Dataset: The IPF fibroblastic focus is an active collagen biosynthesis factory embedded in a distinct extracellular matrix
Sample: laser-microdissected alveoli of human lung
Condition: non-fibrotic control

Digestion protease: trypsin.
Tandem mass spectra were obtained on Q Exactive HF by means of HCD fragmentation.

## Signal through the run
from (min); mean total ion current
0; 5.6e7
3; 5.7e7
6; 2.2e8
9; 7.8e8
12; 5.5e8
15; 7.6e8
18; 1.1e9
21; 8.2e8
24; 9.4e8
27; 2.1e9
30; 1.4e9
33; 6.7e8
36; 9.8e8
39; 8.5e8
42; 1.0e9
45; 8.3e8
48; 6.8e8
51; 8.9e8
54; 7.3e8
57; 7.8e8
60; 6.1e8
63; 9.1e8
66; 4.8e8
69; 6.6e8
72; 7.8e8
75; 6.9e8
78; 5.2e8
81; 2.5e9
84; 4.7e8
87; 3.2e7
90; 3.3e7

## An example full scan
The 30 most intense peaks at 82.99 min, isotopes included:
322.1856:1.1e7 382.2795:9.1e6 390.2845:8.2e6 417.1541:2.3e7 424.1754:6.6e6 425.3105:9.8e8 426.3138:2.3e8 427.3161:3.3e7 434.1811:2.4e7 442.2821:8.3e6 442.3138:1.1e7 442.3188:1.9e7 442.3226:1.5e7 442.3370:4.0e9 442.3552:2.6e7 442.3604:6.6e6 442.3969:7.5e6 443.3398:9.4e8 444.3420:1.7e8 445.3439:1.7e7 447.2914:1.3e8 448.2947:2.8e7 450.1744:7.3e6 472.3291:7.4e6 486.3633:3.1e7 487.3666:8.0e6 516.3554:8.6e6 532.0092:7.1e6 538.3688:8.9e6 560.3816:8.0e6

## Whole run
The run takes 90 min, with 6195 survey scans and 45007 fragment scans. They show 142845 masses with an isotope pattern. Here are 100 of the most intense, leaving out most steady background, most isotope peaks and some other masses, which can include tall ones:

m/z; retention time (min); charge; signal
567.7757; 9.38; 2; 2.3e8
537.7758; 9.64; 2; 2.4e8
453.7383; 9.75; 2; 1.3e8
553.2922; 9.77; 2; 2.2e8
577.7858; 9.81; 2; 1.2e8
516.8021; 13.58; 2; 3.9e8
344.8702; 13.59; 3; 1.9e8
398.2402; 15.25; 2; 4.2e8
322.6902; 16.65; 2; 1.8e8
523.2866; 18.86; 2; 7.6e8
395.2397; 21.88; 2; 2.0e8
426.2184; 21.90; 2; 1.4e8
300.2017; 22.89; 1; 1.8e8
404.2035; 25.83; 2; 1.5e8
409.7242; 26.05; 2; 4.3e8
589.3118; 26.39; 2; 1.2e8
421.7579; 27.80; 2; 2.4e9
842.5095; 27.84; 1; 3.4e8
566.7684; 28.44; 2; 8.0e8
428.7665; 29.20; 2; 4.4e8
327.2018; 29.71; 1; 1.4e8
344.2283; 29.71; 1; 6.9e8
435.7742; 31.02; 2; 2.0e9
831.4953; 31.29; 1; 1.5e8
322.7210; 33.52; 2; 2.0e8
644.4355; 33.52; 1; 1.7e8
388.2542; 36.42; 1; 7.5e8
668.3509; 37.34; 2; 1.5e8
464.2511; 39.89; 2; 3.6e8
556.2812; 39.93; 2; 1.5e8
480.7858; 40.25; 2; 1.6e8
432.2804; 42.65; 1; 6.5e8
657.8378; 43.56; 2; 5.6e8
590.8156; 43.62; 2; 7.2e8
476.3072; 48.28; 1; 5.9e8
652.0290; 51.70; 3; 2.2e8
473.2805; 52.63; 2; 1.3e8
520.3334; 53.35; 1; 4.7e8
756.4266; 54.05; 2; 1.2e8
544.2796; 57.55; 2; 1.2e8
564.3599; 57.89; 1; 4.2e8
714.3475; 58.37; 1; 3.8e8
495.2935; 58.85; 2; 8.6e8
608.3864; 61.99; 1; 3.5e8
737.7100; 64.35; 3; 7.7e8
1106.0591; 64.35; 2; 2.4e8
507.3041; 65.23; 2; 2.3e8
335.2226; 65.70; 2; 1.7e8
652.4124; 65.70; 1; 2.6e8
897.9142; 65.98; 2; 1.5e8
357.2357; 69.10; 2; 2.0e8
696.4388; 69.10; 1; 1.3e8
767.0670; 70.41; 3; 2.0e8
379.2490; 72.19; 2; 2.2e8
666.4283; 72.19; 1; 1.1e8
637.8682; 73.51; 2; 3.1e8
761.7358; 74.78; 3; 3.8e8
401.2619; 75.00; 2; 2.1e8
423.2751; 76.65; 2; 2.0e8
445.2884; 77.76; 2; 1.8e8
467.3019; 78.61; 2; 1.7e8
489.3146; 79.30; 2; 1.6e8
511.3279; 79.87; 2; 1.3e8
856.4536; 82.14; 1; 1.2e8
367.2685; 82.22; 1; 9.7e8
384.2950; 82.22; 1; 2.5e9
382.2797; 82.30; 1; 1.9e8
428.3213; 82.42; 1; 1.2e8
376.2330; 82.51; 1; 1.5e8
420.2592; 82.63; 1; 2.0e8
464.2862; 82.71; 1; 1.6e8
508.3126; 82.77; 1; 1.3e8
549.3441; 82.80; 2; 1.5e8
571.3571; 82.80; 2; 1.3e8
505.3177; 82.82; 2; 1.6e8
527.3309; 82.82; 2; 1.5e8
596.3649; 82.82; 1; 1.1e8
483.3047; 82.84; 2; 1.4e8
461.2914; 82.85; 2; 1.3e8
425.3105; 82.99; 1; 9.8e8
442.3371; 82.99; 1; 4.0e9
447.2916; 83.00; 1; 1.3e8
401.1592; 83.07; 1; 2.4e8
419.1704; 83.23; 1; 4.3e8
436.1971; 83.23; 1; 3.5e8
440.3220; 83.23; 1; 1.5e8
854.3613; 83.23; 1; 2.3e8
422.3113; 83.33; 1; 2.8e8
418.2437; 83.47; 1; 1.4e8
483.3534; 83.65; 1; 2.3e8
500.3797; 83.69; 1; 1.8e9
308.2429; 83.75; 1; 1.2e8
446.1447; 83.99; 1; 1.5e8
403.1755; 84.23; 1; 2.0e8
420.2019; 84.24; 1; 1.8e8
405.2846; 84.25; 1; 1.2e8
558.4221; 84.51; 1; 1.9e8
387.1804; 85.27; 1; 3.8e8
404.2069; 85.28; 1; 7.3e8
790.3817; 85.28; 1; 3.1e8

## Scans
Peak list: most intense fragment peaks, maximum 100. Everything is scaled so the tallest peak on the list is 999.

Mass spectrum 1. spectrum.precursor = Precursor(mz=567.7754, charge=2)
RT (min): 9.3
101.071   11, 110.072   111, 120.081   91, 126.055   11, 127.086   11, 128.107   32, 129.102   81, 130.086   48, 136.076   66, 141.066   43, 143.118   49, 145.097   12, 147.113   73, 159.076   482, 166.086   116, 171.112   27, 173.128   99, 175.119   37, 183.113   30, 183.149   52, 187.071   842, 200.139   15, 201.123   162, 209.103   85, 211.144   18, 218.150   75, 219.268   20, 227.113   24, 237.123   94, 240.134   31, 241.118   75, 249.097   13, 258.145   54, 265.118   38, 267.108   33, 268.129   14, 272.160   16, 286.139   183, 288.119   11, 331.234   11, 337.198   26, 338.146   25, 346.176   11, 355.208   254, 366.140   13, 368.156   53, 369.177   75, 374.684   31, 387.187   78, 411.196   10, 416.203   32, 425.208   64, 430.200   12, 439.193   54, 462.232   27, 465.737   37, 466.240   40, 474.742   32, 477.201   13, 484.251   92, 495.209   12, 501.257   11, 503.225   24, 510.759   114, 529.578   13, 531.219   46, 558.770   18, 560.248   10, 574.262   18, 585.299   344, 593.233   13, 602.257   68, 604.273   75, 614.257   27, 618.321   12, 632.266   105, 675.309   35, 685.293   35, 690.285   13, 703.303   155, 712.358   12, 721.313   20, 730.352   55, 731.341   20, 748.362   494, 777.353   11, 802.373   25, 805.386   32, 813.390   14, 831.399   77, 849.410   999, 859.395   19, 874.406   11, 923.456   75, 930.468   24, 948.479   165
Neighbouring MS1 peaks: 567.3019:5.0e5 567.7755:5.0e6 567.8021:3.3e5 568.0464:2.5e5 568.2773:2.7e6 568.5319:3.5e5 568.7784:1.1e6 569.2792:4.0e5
Fragment matches: y1 +K = 147.113; y2 +A = 218.150; y3 +H = 355.208; y4 +E = 484.251; y5 +T = 585.299; y6 +Y = 748.362; y6++ = 374.684; y7 +T = 849.410; y7++ = 425.208; y8 +V = 948.479; y8++ = 474.742; b2 +DA = 187.071; b3 +V = 286.139; b4 +T = 387.187; y1-H2O = 129.102; y1-NH3 = 130.086; y2-H2O = 200.139; y2-NH3 = 201.123; y3-H2O = 337.198; y4-H2O = 466.240; y6-H2O = 730.352; y6-NH3 = 731.341; y7-H2O = 831.399; y7-H2O++ = 416.203; y8-H2O = 930.468; y8-H2O++ = 465.737; y9-H2O++ = 501.257; b3-H2O = 268.129; b4-H2O = 369.177; a2 = 159.076; a3 = 258.145; p-H2O++ = 558.770; internal AV-CO = 143.118; internal AV = 171.112; internal HA = 209.103; internal TY-CO = 237.123; internal EH-H2O = 249.097; internal TY = 265.118; internal EH = 267.108; internal AVT = 272.160; internal EHA = 338.146; internal TEH = 368.156; internal TEHA = 439.193; internal TYTE = 495.209; internal YTEH = 531.219; immonium H = 110.072; immonium Y = 136.076
Call: DAVTYTEHAK (99%)

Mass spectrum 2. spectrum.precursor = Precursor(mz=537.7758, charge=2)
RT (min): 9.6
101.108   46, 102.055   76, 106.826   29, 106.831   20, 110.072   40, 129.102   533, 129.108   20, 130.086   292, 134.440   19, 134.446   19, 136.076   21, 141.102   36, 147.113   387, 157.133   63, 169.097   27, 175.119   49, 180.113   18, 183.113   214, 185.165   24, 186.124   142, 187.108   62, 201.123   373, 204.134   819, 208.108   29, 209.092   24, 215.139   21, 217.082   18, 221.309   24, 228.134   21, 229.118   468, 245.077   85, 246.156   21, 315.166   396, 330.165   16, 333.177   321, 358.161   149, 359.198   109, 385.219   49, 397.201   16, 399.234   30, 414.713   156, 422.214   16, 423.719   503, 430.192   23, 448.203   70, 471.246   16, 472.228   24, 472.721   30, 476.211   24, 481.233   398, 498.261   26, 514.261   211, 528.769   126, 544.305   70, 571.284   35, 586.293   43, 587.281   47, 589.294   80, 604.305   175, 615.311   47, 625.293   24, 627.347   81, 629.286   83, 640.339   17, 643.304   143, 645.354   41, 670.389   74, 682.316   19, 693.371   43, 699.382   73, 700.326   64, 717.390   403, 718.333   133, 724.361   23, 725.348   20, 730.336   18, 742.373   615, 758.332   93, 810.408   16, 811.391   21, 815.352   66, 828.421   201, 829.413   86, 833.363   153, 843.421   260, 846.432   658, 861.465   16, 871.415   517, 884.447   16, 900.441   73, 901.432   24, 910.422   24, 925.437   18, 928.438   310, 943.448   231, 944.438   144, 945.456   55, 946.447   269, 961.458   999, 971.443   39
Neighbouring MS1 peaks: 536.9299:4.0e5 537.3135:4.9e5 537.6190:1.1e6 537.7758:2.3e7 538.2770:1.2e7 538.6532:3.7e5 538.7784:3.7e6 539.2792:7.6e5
Fragment matches: y1 +K = 147.113; y2 +G = 204.134; y3 +E = 333.177; y4 +D = 448.203; y5 +R = 604.305; y6 +L = 717.390; y6++ = 359.198; y7 +E = 846.432; y7++ = 423.719; y8 +D = 961.458; y8++ = 481.233; b2 +LD = 229.118; b3 +E = 358.161; b4 +L = 471.246; b5 +R = 627.347; b6 +D = 742.373; b7 +E = 871.415; b8 +G = 928.438; y1-H2O = 129.102; y1-NH3 = 130.086; y2-H2O = 186.124; y2-NH3 = 187.108; y3-H2O = 315.166; y4-H2O = 430.192; y5-H2O = 586.293; y5-NH3 = 587.281; y6-H2O = 699.382; y7-H2O = 828.421; y7-H2O++ = 414.713; y8-H2O = 943.448; y8-NH3 = 944.438; y8-H2O++ = 472.228; y8-NH3++ = 472.721; b6-H2O = 724.361; b6-NH3 = 725.348; b8-H2O = 910.422; a2 = 201.123; a3 = 330.165; a7 = 843.421; a8 = 900.441; p-H2O++ = 528.769; internal DE-CO = 217.082; internal DE = 245.077; internal LRD = 385.219; internal ELR = 399.234; internal DELR = 514.261; immonium K = 101.108; immonium E = 102.055
Call: LDELRDEGK (99%)

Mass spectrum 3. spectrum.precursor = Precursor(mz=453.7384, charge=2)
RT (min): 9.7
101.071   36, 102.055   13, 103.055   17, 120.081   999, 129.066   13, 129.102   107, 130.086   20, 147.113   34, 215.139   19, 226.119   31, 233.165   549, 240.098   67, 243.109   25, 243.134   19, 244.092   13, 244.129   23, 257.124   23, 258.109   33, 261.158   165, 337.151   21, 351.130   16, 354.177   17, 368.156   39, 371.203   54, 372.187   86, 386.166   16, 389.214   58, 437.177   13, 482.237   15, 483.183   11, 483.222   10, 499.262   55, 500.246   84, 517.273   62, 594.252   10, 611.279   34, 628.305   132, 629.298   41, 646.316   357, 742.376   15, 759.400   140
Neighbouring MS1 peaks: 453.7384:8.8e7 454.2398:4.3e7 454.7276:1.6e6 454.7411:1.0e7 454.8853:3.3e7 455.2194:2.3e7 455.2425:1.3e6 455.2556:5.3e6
Fragment matches: y1 +K = 147.113; y3 +QN = 389.214; y4 +Q = 517.273; y6 +LE = 759.400; b2 +FL = 261.158; b5 +EQQ = 646.316; y1-H2O = 129.102; y1-NH3 = 130.086; y2-NH3 = 244.129; y3-H2O = 371.203; y4-H2O = 499.262; y6-NH3 = 742.376; b4-H2O = 500.246; b5-H2O = 628.305; b5-NH3 = 629.298; a2 = 233.165; internal LE-CO = 215.139; internal EQ-H2O = 240.098; internal QN = 243.109; internal LE = 243.134; internal QQ = 257.124; internal EQ = 258.109; internal EQQ-H2O = 368.156; internal EQQ = 386.166; immonium Q = 101.071; immonium E = 102.055; immonium F = 120.081
Call: FLEQQNK (98%)

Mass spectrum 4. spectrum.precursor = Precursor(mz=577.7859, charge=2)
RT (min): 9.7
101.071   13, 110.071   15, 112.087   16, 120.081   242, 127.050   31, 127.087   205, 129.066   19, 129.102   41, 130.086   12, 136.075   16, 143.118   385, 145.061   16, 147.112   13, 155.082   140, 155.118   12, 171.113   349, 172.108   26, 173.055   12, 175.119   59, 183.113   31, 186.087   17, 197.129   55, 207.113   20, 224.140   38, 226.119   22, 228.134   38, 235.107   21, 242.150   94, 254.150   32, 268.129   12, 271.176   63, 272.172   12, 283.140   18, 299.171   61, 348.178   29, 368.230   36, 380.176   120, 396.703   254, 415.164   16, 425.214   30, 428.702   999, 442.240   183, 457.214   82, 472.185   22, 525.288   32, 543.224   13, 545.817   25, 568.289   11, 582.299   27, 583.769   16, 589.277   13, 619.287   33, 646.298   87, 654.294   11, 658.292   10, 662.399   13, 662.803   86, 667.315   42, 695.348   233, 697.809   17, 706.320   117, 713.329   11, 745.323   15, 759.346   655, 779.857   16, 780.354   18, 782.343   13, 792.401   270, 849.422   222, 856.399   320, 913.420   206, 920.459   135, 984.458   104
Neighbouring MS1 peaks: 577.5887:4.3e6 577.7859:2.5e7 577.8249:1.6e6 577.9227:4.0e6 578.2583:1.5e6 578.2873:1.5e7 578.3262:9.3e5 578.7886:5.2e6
Fragment matches: y1 +R = 175.119; y2 +P = 272.172; y4 +P[+15.9949]G = 442.240; y5 +M[+15.9949] = 589.277; y6 +G = 646.298; y7 +P[+15.9949] = 759.346; y7++ = 380.176; y8 +P = 856.399; y8++ = 428.702; y9 +G = 913.420; y9++ = 457.214; y10 +A = 984.458; b2 +GL = 171.113; b3 +A = 242.150; b4 +G = 299.171; b8 = 713.329; y4-NH3 = 425.214; y6-CH4SO = 582.299; y7-CH4SO = 695.348; y7-CH4SO++ = 348.178; y8-CH4SO = 792.401; y8-CH4SO++ = 396.703; y9-CH4SO = 849.422; y10-CH4SO = 920.459; b3-H2O = 224.140; a2 = 143.118; a4 = 271.176; internal AG-CO = 101.071; internal GP-CO = 127.087; internal AG = 129.066; internal GP = 155.082; internal AGP = 226.119; internal GPP[+15.9949] = 268.129; internal PP[+15.9949]GM[+15.9949] = 415.164; immonium R-NH3 = 112.087
Call: GLAGPP[+15.9949]GM[+15.9949]P[+15.9949]GPR (75%); else something else (25%)

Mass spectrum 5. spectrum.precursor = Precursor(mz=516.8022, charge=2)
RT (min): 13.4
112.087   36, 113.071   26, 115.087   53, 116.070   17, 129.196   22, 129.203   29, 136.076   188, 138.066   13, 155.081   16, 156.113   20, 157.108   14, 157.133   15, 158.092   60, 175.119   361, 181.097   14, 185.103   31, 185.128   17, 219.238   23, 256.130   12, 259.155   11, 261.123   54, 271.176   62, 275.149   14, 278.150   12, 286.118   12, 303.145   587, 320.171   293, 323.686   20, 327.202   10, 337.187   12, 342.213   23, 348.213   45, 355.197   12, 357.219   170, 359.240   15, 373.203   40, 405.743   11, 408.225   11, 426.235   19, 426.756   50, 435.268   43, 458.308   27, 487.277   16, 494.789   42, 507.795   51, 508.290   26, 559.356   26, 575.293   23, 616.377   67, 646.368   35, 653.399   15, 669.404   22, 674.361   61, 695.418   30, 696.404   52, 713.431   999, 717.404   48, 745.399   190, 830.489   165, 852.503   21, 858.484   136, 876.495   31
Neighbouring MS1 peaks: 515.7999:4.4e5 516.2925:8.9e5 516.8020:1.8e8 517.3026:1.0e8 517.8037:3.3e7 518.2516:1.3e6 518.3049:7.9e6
Fragment matches: y1 +R = 175.119; y3 +AL = 359.240; y4 +V = 458.308; y5 +T = 559.356; y6 +G = 616.377; y7 +P = 713.431; y7++ = 357.219; y8++ +R = 435.268; b2 +YR = 320.171; b5 +PGT = 575.293; b6 +V = 674.361; b7 +A = 745.399; b7++ = 373.203; b8 +L = 858.484; y1-H2O = 157.108; y1-NH3 = 158.092; y2-NH3 = 271.176; y3-NH3 = 342.213; y7-H2O = 695.418; y7-NH3 = 696.404; y7-H2O++ = 348.213; y8-NH3 = 852.503; y8-NH3++ = 426.756; b2-NH3 = 303.145; a6 = 646.368; a7 = 717.404; a8 = 830.489; p-H2O++ = 507.795; p-NH3++ = 508.290; internal PG = 155.081; internal AL-CO = 157.133; internal AL = 185.128; internal PGT = 256.130; internal PGTV = 355.197; internal PGTVA = 426.235; immonium R-NH3 = 112.087; immonium Y = 136.076
Call: YRPGTVALR (99%)

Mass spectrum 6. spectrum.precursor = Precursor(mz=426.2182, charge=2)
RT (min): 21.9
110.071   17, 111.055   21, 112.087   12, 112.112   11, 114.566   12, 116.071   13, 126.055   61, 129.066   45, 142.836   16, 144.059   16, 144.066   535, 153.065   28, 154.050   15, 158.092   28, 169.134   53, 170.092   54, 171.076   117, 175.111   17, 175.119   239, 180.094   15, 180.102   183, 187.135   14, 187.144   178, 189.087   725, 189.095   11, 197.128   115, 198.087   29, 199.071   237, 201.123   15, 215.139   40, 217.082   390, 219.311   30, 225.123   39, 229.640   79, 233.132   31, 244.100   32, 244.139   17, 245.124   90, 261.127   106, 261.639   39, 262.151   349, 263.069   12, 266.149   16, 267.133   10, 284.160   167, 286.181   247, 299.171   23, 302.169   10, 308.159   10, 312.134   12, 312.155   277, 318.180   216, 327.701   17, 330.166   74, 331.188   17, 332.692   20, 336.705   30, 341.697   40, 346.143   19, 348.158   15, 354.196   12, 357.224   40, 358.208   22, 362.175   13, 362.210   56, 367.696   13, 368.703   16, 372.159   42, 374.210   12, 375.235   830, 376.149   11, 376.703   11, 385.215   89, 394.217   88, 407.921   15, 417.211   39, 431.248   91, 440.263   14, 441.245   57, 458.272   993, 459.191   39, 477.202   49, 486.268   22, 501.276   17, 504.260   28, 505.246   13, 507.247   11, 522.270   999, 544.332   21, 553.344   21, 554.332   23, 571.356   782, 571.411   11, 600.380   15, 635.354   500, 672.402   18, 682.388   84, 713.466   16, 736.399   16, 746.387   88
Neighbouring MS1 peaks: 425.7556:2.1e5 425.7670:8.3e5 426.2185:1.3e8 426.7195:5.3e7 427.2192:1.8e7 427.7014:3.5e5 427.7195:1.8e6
Fragment matches: y1 +R = 175.119; y2 +S = 262.151; y3 +I = 375.235; y4 +M[+15.9949] = 522.270; y4++ = 261.639; y5 +L = 635.354; y5++ = 318.180; y6 +T = 736.399; y6++ = 368.703; b2 +DT = 217.082; b3 +L = 330.166; b4 +M[+15.9949] = 477.202; y1-NH3 = 158.092; y2-H2O = 244.139; y2-NH3 = 245.124; y3-H2O = 357.224; y3-NH3 = 358.208; y4-CH4SO = 458.272; y4-H2O = 504.260; y4-NH3 = 505.246; y4-CH4SO++ = 229.640; y5-CH4SO = 571.356; y5-CH4SO++ = 286.181; y6-CH4SO = 672.402; y6-CH4SO++ = 336.705; b2-H2O = 199.071; b3-H2O = 312.155; b4-H2O = 459.191; a2 = 189.087; a3 = 302.169; p-CH4SO++ = 394.217; p-H2O++ = 417.211; internal TL-CO = 187.144; internal TL-H2O = 197.128; internal IS = 201.123; internal TL = 215.139; internal LM[+15.9949]-CO = 233.132; internal LM[+15.9949] = 261.127; internal M[+15.9949]IS = 348.158; internal TLM[+15.9949] = 362.175; internal LM[+15.9949]I = 374.210; immonium R-NH3 = 112.087
Call: DTLM[+15.9949]ISR (99%)

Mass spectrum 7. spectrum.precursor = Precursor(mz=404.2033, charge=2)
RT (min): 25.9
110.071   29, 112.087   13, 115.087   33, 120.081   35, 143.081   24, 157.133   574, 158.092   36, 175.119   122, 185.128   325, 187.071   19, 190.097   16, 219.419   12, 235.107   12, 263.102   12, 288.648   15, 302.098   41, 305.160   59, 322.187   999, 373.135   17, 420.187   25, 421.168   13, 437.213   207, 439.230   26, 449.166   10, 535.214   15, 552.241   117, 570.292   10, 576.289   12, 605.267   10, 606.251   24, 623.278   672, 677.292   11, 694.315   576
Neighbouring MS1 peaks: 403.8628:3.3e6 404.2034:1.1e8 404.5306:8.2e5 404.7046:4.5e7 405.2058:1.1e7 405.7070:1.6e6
Fragment matches: y1 +R = 175.119; y2 +F = 322.187; y3 +D = 437.213; y4 +D = 552.241; y5 +A = 623.278; y6 +A = 694.315; b2 +LA = 185.128; y1-NH3 = 158.092; y2-NH3 = 305.160; y3-NH3 = 420.187; y4-NH3 = 535.214; y5-H2O = 605.267; y5-NH3 = 606.251; y6-NH3 = 677.292; a2 = 157.133; internal AA-CO = 115.087; internal AA = 143.081; internal AD = 187.071; internal DF-CO = 235.107; internal DF = 263.102; internal ADD = 302.098; internal AADD = 373.135; internal ADDF = 449.166; immonium R-NH3 = 112.087; immonium F = 120.081
Call: LAADDFR (99%)

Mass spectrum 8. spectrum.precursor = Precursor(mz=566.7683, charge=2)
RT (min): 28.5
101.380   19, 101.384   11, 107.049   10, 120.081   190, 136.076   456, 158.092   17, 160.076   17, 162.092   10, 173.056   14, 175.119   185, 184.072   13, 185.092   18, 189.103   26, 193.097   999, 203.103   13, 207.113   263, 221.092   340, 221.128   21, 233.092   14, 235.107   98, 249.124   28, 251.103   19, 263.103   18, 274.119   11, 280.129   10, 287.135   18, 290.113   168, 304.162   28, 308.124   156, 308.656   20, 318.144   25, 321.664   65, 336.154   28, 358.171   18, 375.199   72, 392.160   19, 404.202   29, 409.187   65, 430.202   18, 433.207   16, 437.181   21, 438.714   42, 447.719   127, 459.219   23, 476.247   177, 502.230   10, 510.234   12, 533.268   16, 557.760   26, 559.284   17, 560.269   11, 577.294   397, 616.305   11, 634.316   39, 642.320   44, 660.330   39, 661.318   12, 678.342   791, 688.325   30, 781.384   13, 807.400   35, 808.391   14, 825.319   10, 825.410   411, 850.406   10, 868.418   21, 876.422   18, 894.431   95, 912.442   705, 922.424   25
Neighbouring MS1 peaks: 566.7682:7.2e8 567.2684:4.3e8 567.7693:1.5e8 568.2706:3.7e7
Fragment matches: y1 +R = 175.119; y2 +E = 304.162; y3 +A = 375.199; y4 +T = 476.247; y5 +T = 577.294; y6 +T = 678.342; y7 +F = 825.410; y8 +S = 912.442; b2 +GY = 221.092; b3 +S = 308.124; y1-NH3 = 158.092; y2-NH3 = 287.135; y3-NH3 = 358.171; y4-NH3 = 459.219; y5-H2O = 559.284; y5-NH3 = 560.269; y6-H2O = 660.330; y6-NH3 = 661.318; y7-H2O = 807.400; y7-NH3 = 808.391; y7-H2O++ = 404.202; y8-H2O = 894.431; y8-H2O++ = 447.719; b3-H2O = 290.113; b4-H2O = 437.181; a2 = 193.097; a3 = 280.129; p-H2O++ = 557.760; internal TT-H2O = 185.092; internal TT = 203.103; internal SF-CO = 207.113; internal FT-CO = 221.128; internal YS-H2O = 233.092; internal SF = 235.107; internal FT = 249.124; internal YS = 251.103; internal SFT-H2O = 318.144; internal SFT = 336.154; immonium F = 120.081; immonium Y = 136.076
Call: GYSFTTTAER (99%)

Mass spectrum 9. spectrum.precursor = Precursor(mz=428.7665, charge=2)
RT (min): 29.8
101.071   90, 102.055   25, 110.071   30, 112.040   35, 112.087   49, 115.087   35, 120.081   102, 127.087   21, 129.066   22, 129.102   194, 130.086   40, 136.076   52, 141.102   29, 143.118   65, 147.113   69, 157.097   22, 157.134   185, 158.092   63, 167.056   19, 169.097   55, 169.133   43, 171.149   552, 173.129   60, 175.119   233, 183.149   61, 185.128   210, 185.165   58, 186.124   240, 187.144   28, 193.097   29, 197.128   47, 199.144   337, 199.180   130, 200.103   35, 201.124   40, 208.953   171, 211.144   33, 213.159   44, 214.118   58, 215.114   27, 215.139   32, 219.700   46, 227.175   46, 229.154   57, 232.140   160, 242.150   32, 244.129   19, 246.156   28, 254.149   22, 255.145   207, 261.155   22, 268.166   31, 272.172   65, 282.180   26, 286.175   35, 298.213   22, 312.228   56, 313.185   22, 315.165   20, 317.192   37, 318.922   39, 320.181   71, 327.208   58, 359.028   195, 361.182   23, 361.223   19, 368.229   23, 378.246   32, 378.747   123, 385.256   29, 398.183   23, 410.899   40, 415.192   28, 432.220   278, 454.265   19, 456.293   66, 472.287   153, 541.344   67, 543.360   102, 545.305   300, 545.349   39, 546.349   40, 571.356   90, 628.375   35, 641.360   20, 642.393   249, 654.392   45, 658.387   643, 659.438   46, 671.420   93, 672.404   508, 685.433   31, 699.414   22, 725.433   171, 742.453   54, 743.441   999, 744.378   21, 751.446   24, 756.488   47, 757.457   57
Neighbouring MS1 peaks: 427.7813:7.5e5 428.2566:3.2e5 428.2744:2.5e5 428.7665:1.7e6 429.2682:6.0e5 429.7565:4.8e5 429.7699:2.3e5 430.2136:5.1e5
Fragment matches: y1 +R = 175.119; y2 +G = 232.140; y3 +E = 361.182; y4 +A = 432.220; y5 +L = 545.305; y6 +L = 658.387; y7 +V = 757.457; b2 +VV = 199.144; b3 +L = 312.228; y1-NH3 = 158.092; y2-NH3 = 215.114; y4-NH3 = 415.192; y6-NH3 = 641.360; a2 = 171.149; internal LLA = 298.213; immonium E = 102.055; immonium R-NH3 = 112.087
Call: VVLLAEGR (99%)

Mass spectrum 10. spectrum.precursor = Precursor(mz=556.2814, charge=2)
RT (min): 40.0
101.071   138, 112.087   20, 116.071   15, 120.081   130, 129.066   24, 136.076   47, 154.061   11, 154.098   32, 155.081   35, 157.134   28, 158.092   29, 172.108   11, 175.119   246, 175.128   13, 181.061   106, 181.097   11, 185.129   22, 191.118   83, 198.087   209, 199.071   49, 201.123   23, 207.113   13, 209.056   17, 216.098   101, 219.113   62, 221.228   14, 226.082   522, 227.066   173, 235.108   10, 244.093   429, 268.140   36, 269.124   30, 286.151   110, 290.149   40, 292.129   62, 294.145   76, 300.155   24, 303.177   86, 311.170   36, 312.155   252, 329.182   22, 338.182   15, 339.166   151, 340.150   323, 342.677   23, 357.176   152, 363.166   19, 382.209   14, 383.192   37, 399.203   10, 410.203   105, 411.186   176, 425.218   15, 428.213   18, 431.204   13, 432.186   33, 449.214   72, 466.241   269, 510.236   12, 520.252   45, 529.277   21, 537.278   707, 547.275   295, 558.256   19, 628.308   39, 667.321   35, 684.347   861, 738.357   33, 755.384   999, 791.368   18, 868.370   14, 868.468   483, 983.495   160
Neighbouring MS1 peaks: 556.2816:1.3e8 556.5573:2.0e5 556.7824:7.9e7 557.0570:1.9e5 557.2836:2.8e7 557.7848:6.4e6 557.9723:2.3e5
Fragment matches: y1 +R = 175.119; y2 +Q = 303.177; y3 +Y = 466.241; y4 +A = 537.278; y5 +F = 684.347; y5++ = 342.677; y6 +A = 755.384; y7 +I = 868.468; y8 +D = 983.495; b2 +QD = 244.093; b3 +I = 357.176; b4 +A = 428.213; y1-NH3 = 158.092; y2-NH3 = 286.151; y3-NH3 = 449.214; y4-NH3 = 520.252; y5-NH3 = 667.321; y6-NH3 = 738.357; b2-H2O = 226.082; b2-NH3 = 227.066; b3-H2O = 339.166; b3-NH3 = 340.150; b4-H2O = 410.203; b4-NH3 = 411.186; b5-NH3 = 558.256; b6-H2O = 628.308; b7-H2O = 791.368; a1 = 101.071; a2 = 216.098; a3 = 329.182; p-H2O++ = 547.275; internal IA-CO = 157.134; internal IA = 185.129; internal AF-CO = 191.118; internal AY-CO = 207.113; internal AF = 219.113; internal AY = 235.108; internal AFA = 290.149; internal YQ = 292.129; internal DIA = 300.155; internal AYQ = 363.166; internal FAYQ = 510.236; immonium R-NH3 = 112.087; immonium F = 120.081; immonium Y = 136.076
Call: QDIAFAYQR (99%)

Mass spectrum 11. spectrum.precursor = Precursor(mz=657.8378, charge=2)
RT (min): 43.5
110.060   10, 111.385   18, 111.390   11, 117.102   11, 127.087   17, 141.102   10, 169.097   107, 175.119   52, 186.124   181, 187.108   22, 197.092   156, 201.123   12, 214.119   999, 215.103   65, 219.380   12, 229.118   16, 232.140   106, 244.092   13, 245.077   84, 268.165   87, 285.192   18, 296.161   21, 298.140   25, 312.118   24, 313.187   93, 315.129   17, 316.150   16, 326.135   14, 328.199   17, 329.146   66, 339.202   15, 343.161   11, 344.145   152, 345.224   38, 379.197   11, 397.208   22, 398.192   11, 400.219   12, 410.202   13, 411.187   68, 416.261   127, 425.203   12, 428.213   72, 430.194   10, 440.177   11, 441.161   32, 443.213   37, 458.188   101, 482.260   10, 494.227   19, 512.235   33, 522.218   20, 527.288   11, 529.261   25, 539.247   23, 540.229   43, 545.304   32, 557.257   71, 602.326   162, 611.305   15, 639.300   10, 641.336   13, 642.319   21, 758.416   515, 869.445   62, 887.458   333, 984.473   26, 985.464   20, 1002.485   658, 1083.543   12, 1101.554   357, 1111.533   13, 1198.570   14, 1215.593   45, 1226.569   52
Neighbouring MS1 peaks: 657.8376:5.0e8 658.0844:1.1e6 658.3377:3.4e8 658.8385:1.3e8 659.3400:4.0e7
Fragment matches: y1 +R = 175.119; y2 +G = 232.140; y3 +L = 345.224; y4 +A = 416.261; y5 +E = 545.304; y6 +G = 602.326; y8 +VG = 758.416; y9 +E = 887.458; y10 +D = 1002.485; y11 +V = 1101.554; y12 +N = 1215.593; b2 +VN = 214.119; b3 +V = 313.187; b4 +D = 428.213; b5 +E = 557.257; y3-NH3 = 328.199; y7-H2O = 641.336; y7-NH3 = 642.319; y9-H2O = 869.445; y10-H2O = 984.473; y10-NH3 = 985.464; y12-NH3 = 1198.570; b2-NH3 = 197.092; b3-NH3 = 296.161; b4-H2O = 410.202; b4-NH3 = 411.187; b5-H2O = 539.247; b5-NH3 = 540.229; b6-NH3 = 639.300; a2 = 186.124; a3 = 285.192; a4 = 400.219; a5 = 529.261; internal VD-CO = 187.108; internal EV-CO = 201.123; internal VD = 215.103; internal EV = 229.118; internal GGE = 244.092; internal DE = 245.077; internal GGEA = 315.129; internal VDE-H2O = 326.135; internal NVD = 329.146; internal EVGG = 343.161; internal VDE = 344.145; internal VDEV = 443.213; internal NVDE = 458.188
Call: VNVDEVGGEALGR (99%)

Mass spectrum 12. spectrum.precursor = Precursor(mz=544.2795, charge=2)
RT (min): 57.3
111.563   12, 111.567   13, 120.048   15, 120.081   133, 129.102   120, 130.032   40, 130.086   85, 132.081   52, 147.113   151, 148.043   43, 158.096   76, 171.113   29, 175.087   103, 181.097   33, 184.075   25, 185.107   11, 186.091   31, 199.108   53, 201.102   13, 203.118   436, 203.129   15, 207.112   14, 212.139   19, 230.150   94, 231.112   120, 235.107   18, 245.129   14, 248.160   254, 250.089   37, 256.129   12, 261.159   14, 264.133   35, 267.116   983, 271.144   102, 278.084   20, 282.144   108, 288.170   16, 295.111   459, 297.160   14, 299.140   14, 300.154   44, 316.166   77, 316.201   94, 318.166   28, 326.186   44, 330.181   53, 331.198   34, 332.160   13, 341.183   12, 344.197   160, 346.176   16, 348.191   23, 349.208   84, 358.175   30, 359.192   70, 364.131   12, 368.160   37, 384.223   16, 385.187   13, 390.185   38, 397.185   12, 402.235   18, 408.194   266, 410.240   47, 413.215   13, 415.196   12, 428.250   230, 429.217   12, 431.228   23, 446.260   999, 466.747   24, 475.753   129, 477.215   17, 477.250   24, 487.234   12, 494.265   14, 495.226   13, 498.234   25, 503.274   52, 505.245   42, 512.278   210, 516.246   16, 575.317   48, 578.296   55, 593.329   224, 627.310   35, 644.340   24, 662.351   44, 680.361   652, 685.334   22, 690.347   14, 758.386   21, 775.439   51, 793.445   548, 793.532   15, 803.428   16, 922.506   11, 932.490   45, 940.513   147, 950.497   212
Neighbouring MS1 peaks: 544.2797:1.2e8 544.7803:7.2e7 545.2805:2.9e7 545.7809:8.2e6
Fragment matches: y1 +K = 147.113; y2 +T = 248.160; y3 +T = 349.208; y4 +P = 446.260; y5 +F = 593.329; y6 +S = 680.361; y7 +L = 793.445; y8 +F = 940.513; b2 +M[+15.9949]F = 295.111; b3 +L = 408.194; b4 +S = 495.226; y1-H2O = 129.102; y1-NH3 = 130.086; y2-H2O = 230.150; y3-H2O = 331.198; y4-H2O = 428.250; y5-H2O = 575.317; y6-H2O = 662.351; y7-H2O = 775.439; y8-H2O = 922.506; b2-CH4SO = 231.112; b3-CH4SO = 344.197; b3-H2O = 390.185; b4-CH4SO = 431.228; b4-H2O = 477.215; b5-CH4SO = 578.296; a1 = 120.048; a2 = 267.116; p-CH4SO++ = 512.278; internal PT-CO = 171.113; internal PT-H2O = 181.097; internal PT = 199.108; internal SF-CO = 207.112; internal SF = 235.107; internal FP = 245.129; internal FL = 261.159; internal PTT-H2O = 282.144; internal PTT = 300.154; internal FLS-H2O = 330.181; internal SFP = 332.160; internal FPT = 346.176; internal FLS = 348.191; immonium F = 120.081
Call: M[+15.9949]FLSFPTTK (99%)

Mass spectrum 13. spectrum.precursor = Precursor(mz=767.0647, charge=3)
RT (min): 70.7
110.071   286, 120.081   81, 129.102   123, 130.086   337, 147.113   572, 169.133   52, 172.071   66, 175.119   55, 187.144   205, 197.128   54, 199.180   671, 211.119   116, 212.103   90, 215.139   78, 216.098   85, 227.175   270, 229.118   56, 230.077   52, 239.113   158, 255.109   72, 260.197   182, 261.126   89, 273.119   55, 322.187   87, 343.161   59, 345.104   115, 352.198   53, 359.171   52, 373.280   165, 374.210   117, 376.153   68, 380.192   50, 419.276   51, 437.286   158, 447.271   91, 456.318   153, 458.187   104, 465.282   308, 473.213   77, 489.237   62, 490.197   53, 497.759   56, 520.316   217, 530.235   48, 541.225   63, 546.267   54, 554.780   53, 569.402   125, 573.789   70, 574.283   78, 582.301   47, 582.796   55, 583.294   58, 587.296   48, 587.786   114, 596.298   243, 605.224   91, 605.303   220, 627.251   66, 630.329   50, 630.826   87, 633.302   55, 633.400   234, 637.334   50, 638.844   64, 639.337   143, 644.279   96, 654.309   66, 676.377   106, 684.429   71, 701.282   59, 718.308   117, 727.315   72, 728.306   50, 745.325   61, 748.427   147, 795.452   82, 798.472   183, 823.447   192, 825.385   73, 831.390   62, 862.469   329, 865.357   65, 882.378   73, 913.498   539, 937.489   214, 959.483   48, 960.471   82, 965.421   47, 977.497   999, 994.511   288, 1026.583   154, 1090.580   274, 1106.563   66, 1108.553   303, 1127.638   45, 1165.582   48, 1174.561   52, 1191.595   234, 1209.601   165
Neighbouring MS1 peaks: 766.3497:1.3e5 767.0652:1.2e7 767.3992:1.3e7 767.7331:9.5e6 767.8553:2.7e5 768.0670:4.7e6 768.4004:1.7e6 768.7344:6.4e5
Fragment matches: y1 +K = 147.113; y2 +I = 260.197; y3 +L = 373.280; y3++ = 187.144; y4 +M[+15.9949] = 520.316; y5 +I = 633.400; y6 +D = 748.427; y7 +N = 862.469; y8 +D = 977.497; y9 +L = 1090.580; b2 +II = 227.175; b4 +TH = 465.282; b6 +PN = 676.377; b7 +F = 823.447; b8 +N = 937.489; b9 +G = 994.511; b9++ = 497.759; b10 +N = 1108.553; b10++ = 554.780; b11 +T = 1209.601; b11++ = 605.303; y1-H2O = 129.102; y1-NH3 = 130.086; y4-CH4SO = 456.318; y5-CH4SO = 569.402; y6-CH4SO = 684.429; y7-CH4SO = 798.472; y8-CH4SO = 913.498; y8-H2O = 959.483; y8-NH3 = 960.471; y9-CH4SO = 1026.583; b4-H2O = 447.271; b10-NH3++ = 546.267; b11-H2O = 1191.595; b11-H2O++ = 596.298; b15-NH3++ = 825.385; a2 = 199.180; a4 = 437.286; a7 = 795.452; internal NG = 172.071; internal IT-H2O = 197.128; internal TH-CO = 211.119; internal PN = 212.103; internal IT = 215.139; internal NT = 216.098; internal LD = 229.118; internal DN = 230.077; internal TH = 239.113; internal GNT-H2O = 255.109; internal IM[+15.9949] = 261.126; internal GNT = 273.119; internal LDN = 343.161; internal DND = 345.104; internal ITH = 352.198; internal PNF = 359.171; internal IM[+15.9949]L = 374.210; internal DIM[+15.9949] = 376.153; internal LDND = 458.187; internal PNFN = 473.213; internal DIM[+15.9949]L = 489.237; internal NDIM[+15.9949] = 490.197; internal PNFNG = 530.235; internal PNFNGN = 644.279; immonium H = 110.071; immonium F = 120.081
Call: IITHPNFNGNTLDNDIM[+15.9949]LIK (99%)

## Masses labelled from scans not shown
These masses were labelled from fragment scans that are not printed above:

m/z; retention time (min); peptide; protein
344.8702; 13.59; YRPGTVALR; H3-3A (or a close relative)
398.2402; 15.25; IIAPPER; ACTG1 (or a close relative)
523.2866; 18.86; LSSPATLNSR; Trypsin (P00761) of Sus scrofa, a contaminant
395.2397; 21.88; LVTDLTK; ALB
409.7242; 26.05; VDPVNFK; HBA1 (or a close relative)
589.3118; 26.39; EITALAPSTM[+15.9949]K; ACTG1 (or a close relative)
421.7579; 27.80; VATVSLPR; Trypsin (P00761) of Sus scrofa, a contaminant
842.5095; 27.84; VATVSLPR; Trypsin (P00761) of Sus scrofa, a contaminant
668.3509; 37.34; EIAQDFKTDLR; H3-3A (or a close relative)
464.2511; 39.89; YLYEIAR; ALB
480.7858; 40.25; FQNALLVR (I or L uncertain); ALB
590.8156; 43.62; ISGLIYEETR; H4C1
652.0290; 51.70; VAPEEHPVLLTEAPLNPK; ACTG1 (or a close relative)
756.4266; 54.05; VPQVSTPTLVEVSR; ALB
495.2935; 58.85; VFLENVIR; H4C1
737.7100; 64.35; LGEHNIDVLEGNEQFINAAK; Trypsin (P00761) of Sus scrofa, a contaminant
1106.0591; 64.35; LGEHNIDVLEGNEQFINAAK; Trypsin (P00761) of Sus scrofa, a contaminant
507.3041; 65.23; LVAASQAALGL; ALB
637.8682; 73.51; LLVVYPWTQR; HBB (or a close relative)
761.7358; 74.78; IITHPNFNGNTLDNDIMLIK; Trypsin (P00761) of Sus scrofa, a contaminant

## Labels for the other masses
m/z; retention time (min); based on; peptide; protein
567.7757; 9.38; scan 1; DAVTYTEHAK; H4C1
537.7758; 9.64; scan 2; LDELRDEGK; ALB
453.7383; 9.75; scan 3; FLEQQNK; VIM (or a close relative)
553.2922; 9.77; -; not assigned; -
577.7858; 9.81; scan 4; GLAGPP[+15.9949]GM[+15.9949]P[+15.9949]GPR (uncertain); COL3A1, if the peptide is right
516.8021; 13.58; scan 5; YRPGTVALR; H3-3A (or a close relative)
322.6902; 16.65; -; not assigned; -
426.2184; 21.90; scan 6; DTLM[+15.9949]ISR; Immunoglobulin gamma-1 heavy chain (P0DOX5) (or a close relative)
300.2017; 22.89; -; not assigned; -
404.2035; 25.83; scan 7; LAADDFR; KRT10 (or a close relative), a contaminant
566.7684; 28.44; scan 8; GYSFTTTAER; ACTG1 (or a close relative)
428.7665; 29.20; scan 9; VVLLAEGR; AHCYL1
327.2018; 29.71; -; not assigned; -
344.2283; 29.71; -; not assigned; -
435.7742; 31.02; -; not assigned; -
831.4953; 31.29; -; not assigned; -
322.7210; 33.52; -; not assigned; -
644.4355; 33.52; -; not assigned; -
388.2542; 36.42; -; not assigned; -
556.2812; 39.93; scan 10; QDIAFAYQR; ANXA2
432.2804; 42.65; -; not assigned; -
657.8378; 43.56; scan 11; VNVDEVGGEALGR; HBB (or a close relative)
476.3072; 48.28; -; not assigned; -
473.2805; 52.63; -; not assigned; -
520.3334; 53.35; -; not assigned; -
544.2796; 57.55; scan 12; M[+15.9949]FLSFPTTK; HBA1 (or a close relative)
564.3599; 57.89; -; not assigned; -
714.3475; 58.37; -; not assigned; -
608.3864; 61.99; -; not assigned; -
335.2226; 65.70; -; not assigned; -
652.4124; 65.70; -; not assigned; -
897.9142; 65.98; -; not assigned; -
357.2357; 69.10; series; probably an ethoxylated polymer, in a series 44.026 Da apart in neutral mass; -
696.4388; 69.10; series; probably an ethoxylated polymer, in a series 44.026 Da apart in neutral mass; -
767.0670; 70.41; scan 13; IITHPNFNGNTLDNDIM[+15.9949]LIK; Trypsin (P00761) of Sus scrofa, a contaminant
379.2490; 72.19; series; probably an ethoxylated polymer, in a series 44.026 Da apart in neutral mass; -
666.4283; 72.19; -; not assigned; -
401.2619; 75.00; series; probably an ethoxylated polymer, in a series 44.026 Da apart in neutral mass; -
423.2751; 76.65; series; probably an ethoxylated polymer, in a series 44.026 Da apart in neutral mass; -
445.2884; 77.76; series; probably an ethoxylated polymer, in a series 44.026 Da apart in neutral mass; -
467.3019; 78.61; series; probably an ethoxylated polymer, in a series 44.026 Da apart in neutral mass; -
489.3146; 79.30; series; probably an ethoxylated polymer, in a series 44.026 Da apart in neutral mass; -
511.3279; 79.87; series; probably an ethoxylated polymer, in a series 44.026 Da apart in neutral mass; -
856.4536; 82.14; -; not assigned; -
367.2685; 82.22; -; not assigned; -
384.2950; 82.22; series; probably an ethoxylated polymer, in a series 44.026 Da apart in neutral mass; -
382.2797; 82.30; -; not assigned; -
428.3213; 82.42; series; probably an ethoxylated polymer, in a series 44.026 Da apart in neutral mass; -
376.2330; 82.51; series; probably an ethoxylated polymer, in a series 44.026 Da apart in neutral mass; -
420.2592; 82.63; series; probably an ethoxylated polymer, in a series 44.026 Da apart in neutral mass; -
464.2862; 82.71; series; probably an ethoxylated polymer, in a series 44.026 Da apart in neutral mass; -
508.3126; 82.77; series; probably an ethoxylated polymer, in a series 44.026 Da apart in neutral mass; -
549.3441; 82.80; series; probably an ethoxylated polymer, in a series 44.026 Da apart in neutral mass; -
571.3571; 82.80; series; probably an ethoxylated polymer, in a series 44.026 Da apart in neutral mass; -
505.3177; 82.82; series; probably an ethoxylated polymer, in a series 44.026 Da apart in neutral mass; -
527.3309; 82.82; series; probably an ethoxylated polymer, in a series 44.026 Da apart in neutral mass; -
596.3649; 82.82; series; probably an ethoxylated polymer, in a series 44.026 Da apart in neutral mass; -
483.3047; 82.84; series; probably an ethoxylated polymer, in a series 44.026 Da apart in neutral mass; -
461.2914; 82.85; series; probably an ethoxylated polymer, in a series 44.026 Da apart in neutral mass; -
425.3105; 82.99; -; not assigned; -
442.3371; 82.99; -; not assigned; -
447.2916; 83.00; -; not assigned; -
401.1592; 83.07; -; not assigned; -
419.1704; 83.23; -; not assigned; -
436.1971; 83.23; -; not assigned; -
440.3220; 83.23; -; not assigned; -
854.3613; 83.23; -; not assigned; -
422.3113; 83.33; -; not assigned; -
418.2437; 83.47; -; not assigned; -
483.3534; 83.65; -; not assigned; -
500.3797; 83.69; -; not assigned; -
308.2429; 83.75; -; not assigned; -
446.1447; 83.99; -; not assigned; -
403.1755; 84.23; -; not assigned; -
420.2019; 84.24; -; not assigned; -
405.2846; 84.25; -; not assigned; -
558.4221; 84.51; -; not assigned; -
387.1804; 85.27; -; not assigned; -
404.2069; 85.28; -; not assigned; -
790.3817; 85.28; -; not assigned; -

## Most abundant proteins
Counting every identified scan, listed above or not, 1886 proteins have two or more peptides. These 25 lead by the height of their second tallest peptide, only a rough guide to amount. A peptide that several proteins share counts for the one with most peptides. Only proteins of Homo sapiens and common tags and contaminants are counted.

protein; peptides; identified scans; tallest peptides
Trypsin (P00761, Sus scrofa), a common contaminant; 16; 129; 2.4e9 7.7e8 7.6e8
Histone H4 (H4C1, P62805); 22; 148; 8.6e8 7.2e8 4.4e8
Actin, cytoplasmic 2 (ACTG1, P63261) (or a close relative); 50; 256; 8.0e8 4.2e8 2.2e8
Histone H3.3 (H3-3A, P84243) (or a close relative); 14; 62; 4.7e8 3.9e8 1.5e8
Albumin (ALB, P02768); 49; 199; 3.8e8 3.6e8 2.4e8
Histone H2A type 1-B/E (H2AC4, P04908) (or a close relative); 12; 64; 1.1e9 3.6e8 9.1e7
Hemoglobin subunit beta (HBB, P68871); 18; 119; 5.6e8 3.1e8 1.0e8
Histone H2B type 1-K (H2BC12, O60814) (or a close relative); 19; 64; 7.2e8 2.5e8 1.2e8
Annexin A2 (ANXA2, P07355); 40; 134; 1.5e8 1.4e8 6.6e7
Hemoglobin subunit alpha (HBA1, P69905); 17; 76; 4.3e8 1.4e8 1.2e8
Vimentin (VIM, P08670); 82; 335; 1.5e8 1.3e8 1.0e8
Keratin, type II cytoskeletal 1 (KRT1, P04264), a common contaminant; 53; 141; 1.0e8 1.0e8 9.3e7
Histone H1.4 (H1-4, P10412); 16; 70; 1.7e8 7.5e7 7.3e7
Keratin, type I cytoskeletal 10 (KRT10, P13645), a common contaminant; 41; 97; 1.5e8 6.6e7 5.9e7
Fibrinogen beta chain (FGB, P02675); 33; 98; 7.1e7 6.3e7 3.2e7
Collagen alpha-1(III) chain (COL3A1, P02461); 33; 92; 1.2e8 5.7e7 4.2e7
Ubiquitin-ribosomal protein eL40 fusion protein (UBA52, P62987) (or a close relative); 12; 92; 8.9e7 5.5e7 3.8e7
Immunoglobulin gamma-1 heavy chain (P0DOX5); 17; 115; 1.4e8 5.4e7 3.4e7
Fibrinogen gamma chain (FGG, P02679); 25; 92; 5.3e7 4.8e7 4.5e7
Collagen alpha-1(I) chain (COL1A1, P02452); 32; 126; 4.7e7 4.7e7 4.2e7
Prelamin-A/C (LMNA, P02545); 65; 132; 5.0e7 4.3e7 3.3e7
Keratin, type I cytoskeletal 19 (KRT19, P08727); 30; 89; 8.0e7 4.3e7 3.2e7
Elongation factor 1-alpha 1 (EEF1A1, P68104) (or a close relative); 24; 61; 1.1e8 4.2e7 3.7e7
Protein S100-A6 (S100A6, P06703); 5; 21; 8.2e7 4.2e7 1.1e7
Keratin, type I cytoskeletal 9 (KRT9, P35527), a common contaminant; 32; 76; 4.2e7 4.1e7 4.0e7